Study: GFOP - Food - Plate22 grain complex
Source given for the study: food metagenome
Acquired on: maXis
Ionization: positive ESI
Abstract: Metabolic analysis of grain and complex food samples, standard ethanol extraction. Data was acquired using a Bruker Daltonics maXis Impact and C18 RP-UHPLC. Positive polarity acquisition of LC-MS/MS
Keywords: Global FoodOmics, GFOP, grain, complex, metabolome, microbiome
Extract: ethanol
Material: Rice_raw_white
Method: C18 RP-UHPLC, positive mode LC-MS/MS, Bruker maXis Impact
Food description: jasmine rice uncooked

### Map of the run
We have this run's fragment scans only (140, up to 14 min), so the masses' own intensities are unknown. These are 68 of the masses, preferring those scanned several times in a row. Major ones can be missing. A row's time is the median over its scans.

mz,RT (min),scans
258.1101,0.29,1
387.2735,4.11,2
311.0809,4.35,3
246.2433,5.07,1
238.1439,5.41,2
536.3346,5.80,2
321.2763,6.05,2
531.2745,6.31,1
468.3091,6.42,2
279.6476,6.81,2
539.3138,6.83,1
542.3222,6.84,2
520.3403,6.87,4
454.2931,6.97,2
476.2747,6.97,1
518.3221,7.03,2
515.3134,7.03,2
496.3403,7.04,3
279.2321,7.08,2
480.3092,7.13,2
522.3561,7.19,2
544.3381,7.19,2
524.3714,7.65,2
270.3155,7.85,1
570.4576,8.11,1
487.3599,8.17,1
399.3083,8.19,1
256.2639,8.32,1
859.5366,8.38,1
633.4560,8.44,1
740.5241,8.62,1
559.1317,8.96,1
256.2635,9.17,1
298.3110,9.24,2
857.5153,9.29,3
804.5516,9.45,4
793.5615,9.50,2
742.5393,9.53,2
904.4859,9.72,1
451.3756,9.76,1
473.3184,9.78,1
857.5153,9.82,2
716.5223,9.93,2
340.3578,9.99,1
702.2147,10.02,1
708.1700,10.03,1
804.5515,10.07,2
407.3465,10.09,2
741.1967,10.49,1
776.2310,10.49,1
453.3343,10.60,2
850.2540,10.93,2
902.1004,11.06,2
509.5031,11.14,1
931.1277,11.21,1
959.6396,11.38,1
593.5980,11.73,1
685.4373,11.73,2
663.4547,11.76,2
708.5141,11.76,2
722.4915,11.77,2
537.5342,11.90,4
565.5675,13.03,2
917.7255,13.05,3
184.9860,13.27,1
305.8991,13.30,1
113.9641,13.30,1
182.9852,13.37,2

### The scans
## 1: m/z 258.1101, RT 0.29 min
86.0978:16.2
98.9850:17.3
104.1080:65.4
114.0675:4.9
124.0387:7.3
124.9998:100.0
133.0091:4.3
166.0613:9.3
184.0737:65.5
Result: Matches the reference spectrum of Glycero-3-phosphocholine. Formula C8H20NO6P, ion [M+H]+, structure C[N+](C)(C)CCOP(=O)([O-])OCC(O)CO.
Peaks: 98.9850: H4O4P+ | 104.1080: C5H14NO+ choline | 124.9998: C2H6O4P+ | 184.0737: C5H15NO4P+ phosphocholine head group

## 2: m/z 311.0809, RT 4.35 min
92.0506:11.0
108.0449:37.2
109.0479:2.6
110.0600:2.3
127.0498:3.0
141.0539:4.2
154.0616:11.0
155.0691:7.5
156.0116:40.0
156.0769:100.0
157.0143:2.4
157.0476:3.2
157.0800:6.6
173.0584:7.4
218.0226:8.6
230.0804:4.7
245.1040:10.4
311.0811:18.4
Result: [M+H]+ of C12H14N4O4S, probably Sulfadimethoxine, COc1cc(NS(=O)(=O)c2ccc(N)cc2)nc(OC)n1. (p = 0.79). Likely class: Benzene and substituted derivatives.
Chance of each structure for C12H14N4O4S [M+H]+: 79% Sulfadimethoxine, COc1cc(NS(=O)(=O)c2ccc(N)cc2)nc(OC)n1 | 9% sulphamoprine, COc1cc(OC)nc(NS(=O)(=O)c2ccc(N)cc2)n1 | 5% Sulfadoxine, COc1ncnc(NS(=O)(=O)c2ccc(N)cc2)c1OC | 7% other
Peaks: 92.0506: C6H6N+ | 108.0449: C6H6NO+ | 154.0616: C6H8N3O2+ | 156.0116: C6H6NO2S+ | 156.0769: C6H10N3O2+ | 245.1040: C12H13N4O2+ loss of H2O2S | 311.0811: C12H15N4O4S+ (precursor)

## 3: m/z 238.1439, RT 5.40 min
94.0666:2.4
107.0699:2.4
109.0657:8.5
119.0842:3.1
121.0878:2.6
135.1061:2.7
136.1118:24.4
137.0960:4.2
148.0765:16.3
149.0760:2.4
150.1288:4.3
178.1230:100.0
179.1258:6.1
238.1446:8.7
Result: C13H20NO3+; most likely C13H19NO3 as [M+H]+. No structure assigned. (p = 0.86).
Peaks: 109.0657: C7H9O+ | 136.1118: C9H14N+ | 137.0960: C9H13O+ | 148.0765: C9H10NO+ loss of C4H10O2 | 150.1288: C10H16N+ loss of C3H4O3 | 178.1230: C11H16NO+ loss of C2H4O2 | 238.1446: C13H20NO3+ (precursor)

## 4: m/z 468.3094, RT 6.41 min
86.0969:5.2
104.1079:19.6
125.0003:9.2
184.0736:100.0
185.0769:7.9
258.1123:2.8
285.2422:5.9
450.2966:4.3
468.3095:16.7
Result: Level 3: LPC 14:0 | C22H46NO7P | [M+H]+. Branching and the place of the chain on the backbone are not determined.
Peaks: 86.0969: C5H12N+ | 104.1079: C5H14NO+ | 125.0003: C2H6O4P+ | 184.0736: C5H15NO4P+ | 468.3095: C22H47NO7P+ (precursor)

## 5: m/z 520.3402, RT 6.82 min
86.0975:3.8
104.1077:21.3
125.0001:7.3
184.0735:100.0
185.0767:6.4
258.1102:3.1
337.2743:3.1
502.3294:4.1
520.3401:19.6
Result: Lipid: LPC 18:2 (C26H50NO7P, [M+H]+).
Peaks: 104.1077: C5H14NO+ | 125.0001: C2H6O4P+ | 184.0735: C5H15NO4P+ | 520.3401: C26H51NO7P+ (precursor)

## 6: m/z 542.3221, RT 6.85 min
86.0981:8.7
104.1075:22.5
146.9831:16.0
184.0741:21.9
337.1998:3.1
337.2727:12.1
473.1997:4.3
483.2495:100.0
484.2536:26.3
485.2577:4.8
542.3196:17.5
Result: Appears at about the same time as scan 5, and the two masses fit one molecule, C26H50NO7P, as [M+H]+ there and [M+Na]+ here. That would make the ion C26H50NNaO7P+.
Peaks: 104.1075: C5H14NO+ | 146.9831: C2H5NaO4P+ | 337.2727: C19H38NaO3+ | 483.2495: C23H41NaO7P+ loss of C3H9N | 542.3196: C26H50NNaO7P+ (precursor)

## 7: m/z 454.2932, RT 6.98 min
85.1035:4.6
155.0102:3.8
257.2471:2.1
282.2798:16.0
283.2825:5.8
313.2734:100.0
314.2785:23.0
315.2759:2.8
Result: Lipid: LPE 16:0 (C21H44NO7P, [M+H]+). Branching and the place of the chain on the backbone are not determined.
Peaks: 282.2798: C18H36NO+

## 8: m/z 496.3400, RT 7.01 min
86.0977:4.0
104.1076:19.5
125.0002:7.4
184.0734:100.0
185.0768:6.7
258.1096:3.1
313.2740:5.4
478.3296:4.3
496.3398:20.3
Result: Level 3: LPC 16:0 | C24H50NO7P | [M+H]+.
Peaks: 86.0977: C5H12N+ | 104.1076: C5H14NO+ | 125.0002: C2H6O4P+ | 184.0734: C5H15NO4P+ | 313.2740: C19H37O3+ | 478.3296: C24H49NO6P+ loss of H2O | 496.3398: C24H51NO7P+ (precursor)

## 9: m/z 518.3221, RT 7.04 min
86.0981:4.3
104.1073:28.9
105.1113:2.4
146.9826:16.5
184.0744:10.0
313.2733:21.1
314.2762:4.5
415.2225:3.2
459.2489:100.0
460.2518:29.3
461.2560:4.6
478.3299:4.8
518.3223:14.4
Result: Elutes with scan 8, and the two masses fit one molecule, C24H50NO7P, as [M+H]+ there and [M+Na]+ here. C24H50NO7P, [M+Na]+: LPC 16:0 or an isomer (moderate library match). Branching and the place of the chain on the backbone are not determined. Compound class: lysophosphatidylcholine.
Peaks: 104.1073: C5H14NO+ | 146.9826: C2H5NaO4P+ | 415.2225: C19H37NaO6P+ | 459.2489: C21H41NaO7P+ loss of C3H9N | 518.3223: C24H50NNaO7P+ (precursor)

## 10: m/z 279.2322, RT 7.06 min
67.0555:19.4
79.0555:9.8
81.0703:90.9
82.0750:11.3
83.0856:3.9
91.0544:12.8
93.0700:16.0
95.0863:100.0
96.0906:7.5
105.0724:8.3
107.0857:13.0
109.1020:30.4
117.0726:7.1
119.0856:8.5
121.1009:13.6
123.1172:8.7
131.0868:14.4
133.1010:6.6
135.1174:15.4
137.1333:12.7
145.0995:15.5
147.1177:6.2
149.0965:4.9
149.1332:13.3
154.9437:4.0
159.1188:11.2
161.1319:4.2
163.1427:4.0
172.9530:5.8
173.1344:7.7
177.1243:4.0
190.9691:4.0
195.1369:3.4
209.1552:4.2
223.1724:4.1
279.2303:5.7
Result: Probably FA 18:3, C18H30O2, as [M+H]+. (p = 0.82).
Peaks: 67.0555: C5H7+ | 79.0555: C6H7+ | 81.0703: C6H9+ | 91.0544: C7H7+ | 93.0700: C7H9+ | 95.0863: C7H11+ | 107.0857: C8H11+ | 109.1020: C8H13+ | 119.0856: C9H11+ | 121.1009: C9H13+ | 123.1172: C9H15+ | 131.0868: C10H11+ | 133.1010: C10H13+ | 135.1174: C10H15+ | 137.1333: C10H17+ | 147.1177: C11H15+ | 149.0965: C10H13O+ | 149.1332: C11H17+ | 209.1552: C13H21O2+ loss of C5H10 | 279.2303: C18H31O2+ (precursor)

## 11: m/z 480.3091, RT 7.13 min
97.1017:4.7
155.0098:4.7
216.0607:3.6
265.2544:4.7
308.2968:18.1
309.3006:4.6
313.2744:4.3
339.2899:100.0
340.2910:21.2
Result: Fragments are those of a lysophosphatidylethanolamine. Mass fits LPE 18:1, C23H46NO7P, as [M+H]+.
Peaks: 97.1017: C7H13+ | 265.2544: C18H33O+ | 308.2968: C20H38NO+ | 313.2744: C19H37O3+ | 339.2899: C21H39O3+

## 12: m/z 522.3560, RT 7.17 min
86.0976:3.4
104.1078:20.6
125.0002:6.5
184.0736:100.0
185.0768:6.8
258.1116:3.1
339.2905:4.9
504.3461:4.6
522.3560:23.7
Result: Level 3: LPC 18:1 | C26H52NO7P | [M+H]+.
Peaks: 104.1078: C5H14NO+ | 125.0002: C2H6O4P+ | 184.0736: C5H15NO4P+ | 339.2905: C21H39O3+ | 504.3461: C26H51NO6P+ loss of H2O | 522.3560: C26H53NO7P+ (precursor)

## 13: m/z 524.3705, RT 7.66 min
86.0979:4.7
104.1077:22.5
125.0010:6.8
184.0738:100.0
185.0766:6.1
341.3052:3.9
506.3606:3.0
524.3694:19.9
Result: lysophosphatidylcholine; LPC 18:0; C26H54NO7P; [M+H]+.
Peaks: 104.1077: C5H14NO+ | 125.0010: C2H6O4P+ | 184.0738: C5H15NO4P+ | 524.3694: C26H55NO7P+ (precursor)

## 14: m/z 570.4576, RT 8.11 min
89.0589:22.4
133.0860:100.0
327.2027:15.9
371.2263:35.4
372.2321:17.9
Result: Tentatively CCCCCCCCCCCCCOCCOCCOCCOCCOCCOCCOCCOCCO or a related isomer (C29H60O9, [M+NH4]+). (p = 0.51).
Chance of each structure for C29H60O9 [M+NH4]+: 22% CCCCCCCCCCCCCOCCOCCOCCOCCOCCOCCOCCOCCO | 78% other
Peaks: 133.0860: C6H13O3+ | 327.2027: C14H31O8+

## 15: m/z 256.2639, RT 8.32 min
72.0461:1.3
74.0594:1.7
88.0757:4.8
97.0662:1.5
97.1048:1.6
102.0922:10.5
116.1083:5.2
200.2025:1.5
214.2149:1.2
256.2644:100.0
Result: Tentatively Palmitamide, CCCCCCCCCCCCCCCC(N)=O or a related isomer (C16H33NO, [M+H]+). (p = 0.65). Likely class: Fatty Acyls.
Chance of each structure for C16H33NO [M+H]+: 47% Palmitamide, CCCCCCCCCCCCCCCC(N)=O | 5% N-methylpentadecanamide, CCCCCCCCCCCCCCC(=O)NC | 48% other
Peaks: 88.0757: C4H10NO+ | 102.0922: C5H12NO+ | 116.1083: C6H14NO+ | 200.2025: C12H26NO+ loss of C4H8 | 256.2644: C16H34NO+ (precursor)

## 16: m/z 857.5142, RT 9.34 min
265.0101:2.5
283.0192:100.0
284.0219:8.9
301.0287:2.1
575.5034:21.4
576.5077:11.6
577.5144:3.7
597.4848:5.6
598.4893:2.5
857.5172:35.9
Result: C43H79NaO13P+; most likely C43H79O13P as [M+Na]+. No structure assigned. (p = 0.99). Likely class: Glycerophospholipids.
Peaks: 283.0192: C6H13NaO9P+ | 575.5034: C35H68NaO4+ | 857.5172: C43H79NaO13P+ (precursor)

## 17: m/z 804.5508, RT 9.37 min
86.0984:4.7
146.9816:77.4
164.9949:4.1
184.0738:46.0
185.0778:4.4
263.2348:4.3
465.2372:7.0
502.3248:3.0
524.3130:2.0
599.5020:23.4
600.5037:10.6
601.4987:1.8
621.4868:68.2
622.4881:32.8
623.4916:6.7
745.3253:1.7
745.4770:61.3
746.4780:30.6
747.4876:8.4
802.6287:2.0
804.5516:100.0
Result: A weak lead: PC 36:4, C44H80NO8P, [M+Na]+. (p = 0.61).
Peaks: 146.9816: C2H5NaO4P+ | 263.2348: C16H32NaO+ | 599.5020: C37H68NaO4+ | 804.5516: C44H80NNaO8P+ (precursor)

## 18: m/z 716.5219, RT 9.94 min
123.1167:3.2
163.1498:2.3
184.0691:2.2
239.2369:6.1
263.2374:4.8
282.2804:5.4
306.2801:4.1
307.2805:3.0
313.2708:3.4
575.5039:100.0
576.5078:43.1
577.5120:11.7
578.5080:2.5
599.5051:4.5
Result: Fragments are those of a phosphatidylethanolamine. Mass fits PE 34:2, C39H74NO8P, as [M+H]+.
Peaks: 263.2374: C18H31O+ | 282.2804: C18H36NO+ | 306.2801: C20H36NO+ | 575.5039: C37H67O4+

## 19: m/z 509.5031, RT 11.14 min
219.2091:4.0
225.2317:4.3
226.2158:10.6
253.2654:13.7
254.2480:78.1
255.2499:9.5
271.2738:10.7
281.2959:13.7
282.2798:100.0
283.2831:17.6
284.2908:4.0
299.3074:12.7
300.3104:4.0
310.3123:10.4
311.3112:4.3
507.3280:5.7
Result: Tentatively N-[2-(tetradecanoylamino)ethyl]hexadecanamide, CCCCCCCCCCCCCCCC(=O)NCCNC(=O)CCCCCCCCCCCCC or a related isomer (C32H64N2O2, [M+H]+). (p = 0.50). Likely class: Fatty Acyls.
Peaks: 253.2654: C16H33N2+ | 254.2480: C16H32NO+ | 281.2959: C18H37N2+ | 282.2798: C18H36NO+ | 299.3074: C18H39N2O+ | 310.3123: C20H40NO+

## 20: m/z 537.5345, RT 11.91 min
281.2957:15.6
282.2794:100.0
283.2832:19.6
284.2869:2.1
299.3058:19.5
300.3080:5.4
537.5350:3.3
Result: Tentatively N-[2-(hexadecanoylamino)ethyl]hexadecanamide, CCCCCCCCCCCCCCCC(=O)NCCNC(=O)CCCCCCCCCCCCCCC or a related isomer (C34H68N2O2, [M+H]+). (p = 0.68). Likely class: Fatty Acyls.
Peaks: 281.2957: C18H37N2+ | 282.2794: C18H36NO+ | 537.5350: C34H69N2O2+ (precursor)

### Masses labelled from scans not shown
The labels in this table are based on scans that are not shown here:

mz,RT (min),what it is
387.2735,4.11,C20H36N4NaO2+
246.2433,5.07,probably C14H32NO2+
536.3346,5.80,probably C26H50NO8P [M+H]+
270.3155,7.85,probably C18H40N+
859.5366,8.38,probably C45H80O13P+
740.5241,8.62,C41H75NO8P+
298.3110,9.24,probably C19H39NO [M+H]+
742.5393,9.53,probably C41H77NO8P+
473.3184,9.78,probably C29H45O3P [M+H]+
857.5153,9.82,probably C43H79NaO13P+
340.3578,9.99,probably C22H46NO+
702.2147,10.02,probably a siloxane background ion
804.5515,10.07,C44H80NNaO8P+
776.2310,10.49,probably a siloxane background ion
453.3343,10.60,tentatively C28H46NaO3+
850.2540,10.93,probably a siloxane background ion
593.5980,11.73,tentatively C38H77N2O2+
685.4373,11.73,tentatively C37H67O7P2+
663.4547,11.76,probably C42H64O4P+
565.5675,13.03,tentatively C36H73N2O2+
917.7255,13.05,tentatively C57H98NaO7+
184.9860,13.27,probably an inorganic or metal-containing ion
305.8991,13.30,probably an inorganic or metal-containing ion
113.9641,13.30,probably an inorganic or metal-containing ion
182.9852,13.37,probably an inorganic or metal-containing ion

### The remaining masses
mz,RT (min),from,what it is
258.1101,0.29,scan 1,"putatively Glycero-3-phosphocholine, C8H20NO6P [M+H]+"
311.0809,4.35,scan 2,"likely Sulfadimethoxine, C12H14N4O4S [M+H]+, often an added standard"
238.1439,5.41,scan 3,probably C13H19NO3 [M+H]+
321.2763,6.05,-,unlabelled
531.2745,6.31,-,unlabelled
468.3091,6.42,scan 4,"LPC 14:0, C22H46NO7P [M+H]+"
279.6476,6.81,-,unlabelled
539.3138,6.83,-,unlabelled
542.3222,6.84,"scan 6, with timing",probably [M+Na]+ of the molecule that gives 520.3403 (LPC 18:2)
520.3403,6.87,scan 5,"LPC 18:2, C26H50NO7P [M+H]+"
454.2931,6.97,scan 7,"LPE 16:0, C21H44NO7P [M+H]+"
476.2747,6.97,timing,probably [M+Na]+ of the molecule that gives 454.2931 (LPE 16:0)
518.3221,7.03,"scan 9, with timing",probably [M+Na]+ of the molecule that gives 496.3403 (LPC 16:0)
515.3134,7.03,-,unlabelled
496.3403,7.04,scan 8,"LPC 16:0, C24H50NO7P [M+H]+"
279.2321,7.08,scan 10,"likely FA 18:3, C18H30O2 [M+H]+"
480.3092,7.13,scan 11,"LPE 18:1, C23H46NO7P [M+H]+"
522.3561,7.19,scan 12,"LPC 18:1, C26H52NO7P [M+H]+"
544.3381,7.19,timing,probably [M+Na]+ of the molecule that gives 522.3561 (LPC 18:1)
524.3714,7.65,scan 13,"LPC 18:0, C26H54NO7P [M+H]+"
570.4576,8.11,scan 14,"tentatively CCCCCCCCCCCCCOCCOCCOCCOCCOCCOCCOCCOCCO or an isomer, C29H60O9 [M+NH4]+, usually a lab contaminant"
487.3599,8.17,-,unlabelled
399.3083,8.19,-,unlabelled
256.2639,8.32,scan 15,"tentatively Palmitamide or an isomer, C16H33NO [M+H]+, usually a lab contaminant"
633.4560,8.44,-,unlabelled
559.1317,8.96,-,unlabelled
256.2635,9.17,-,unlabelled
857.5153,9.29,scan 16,probably C43H79O13P [M+Na]+
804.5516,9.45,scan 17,"tentatively PC 36:4, C44H80NO8P [M+Na]+"
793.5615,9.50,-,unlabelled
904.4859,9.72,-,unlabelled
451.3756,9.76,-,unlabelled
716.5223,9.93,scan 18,"PE 34:2, C39H74NO8P [M+H]+"
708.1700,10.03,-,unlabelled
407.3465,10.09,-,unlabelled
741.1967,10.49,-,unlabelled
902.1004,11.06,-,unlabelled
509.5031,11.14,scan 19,"tentatively N-[2-(tetradecanoylamino)ethyl]hexadecanamide or an isomer, C32H64N2O2 [M+H]+, usually a lab contaminant"
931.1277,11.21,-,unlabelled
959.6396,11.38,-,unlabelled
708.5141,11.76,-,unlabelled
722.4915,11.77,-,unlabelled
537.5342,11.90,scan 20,"tentatively N-[2-(hexadecanoylamino)ethyl]hexadecanamide or an isomer, C34H68N2O2 [M+H]+, usually a lab contaminant"

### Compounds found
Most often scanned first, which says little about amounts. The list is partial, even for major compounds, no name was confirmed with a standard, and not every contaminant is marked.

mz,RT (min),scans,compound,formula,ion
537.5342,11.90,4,"tentatively N-[2-(hexadecanoylamino)ethyl]hexadecanamide or an isomer, usually a lab contaminant",C34H68N2O2,[M+H]+
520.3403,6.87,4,LPC 18:2,C26H50NO7P,[M+H]+
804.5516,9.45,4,tentatively PC 36:4,C44H80NO8P,[M+Na]+
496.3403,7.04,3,LPC 16:0,C24H50NO7P,[M+H]+
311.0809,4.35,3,"likely Sulfadimethoxine, often an added standard",C12H14N4O4S,[M+H]+
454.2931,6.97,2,LPE 16:0,C21H44NO7P,[M+H]+
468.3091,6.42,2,LPC 14:0,C22H46NO7P,[M+H]+
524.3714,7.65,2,LPC 18:0,C26H54NO7P,[M+H]+
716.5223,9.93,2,PE 34:2,C39H74NO8P,[M+H]+
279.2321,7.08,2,likely FA 18:3,C18H30O2,[M+H]+
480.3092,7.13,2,LPE 18:1,C23H46NO7P,[M+H]+
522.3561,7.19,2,LPC 18:1,C26H52NO7P,[M+H]+
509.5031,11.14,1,"tentatively N-[2-(tetradecanoylamino)ethyl]hexadecanamide or an isomer, usually a lab contaminant",C32H64N2O2,[M+H]+
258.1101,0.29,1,putatively Glycero-3-phosphocholine,C8H20NO6P,[M+H]+
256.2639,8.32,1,"tentatively Palmitamide or an isomer, usually a lab contaminant",C16H33NO,[M+H]+
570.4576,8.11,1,"tentatively CCCCCCCCCCCCCOCCOCCOCCOCCOCCOCCOCCOCCO or an isomer, usually a lab contaminant",C29H60O9,[M+NH4]+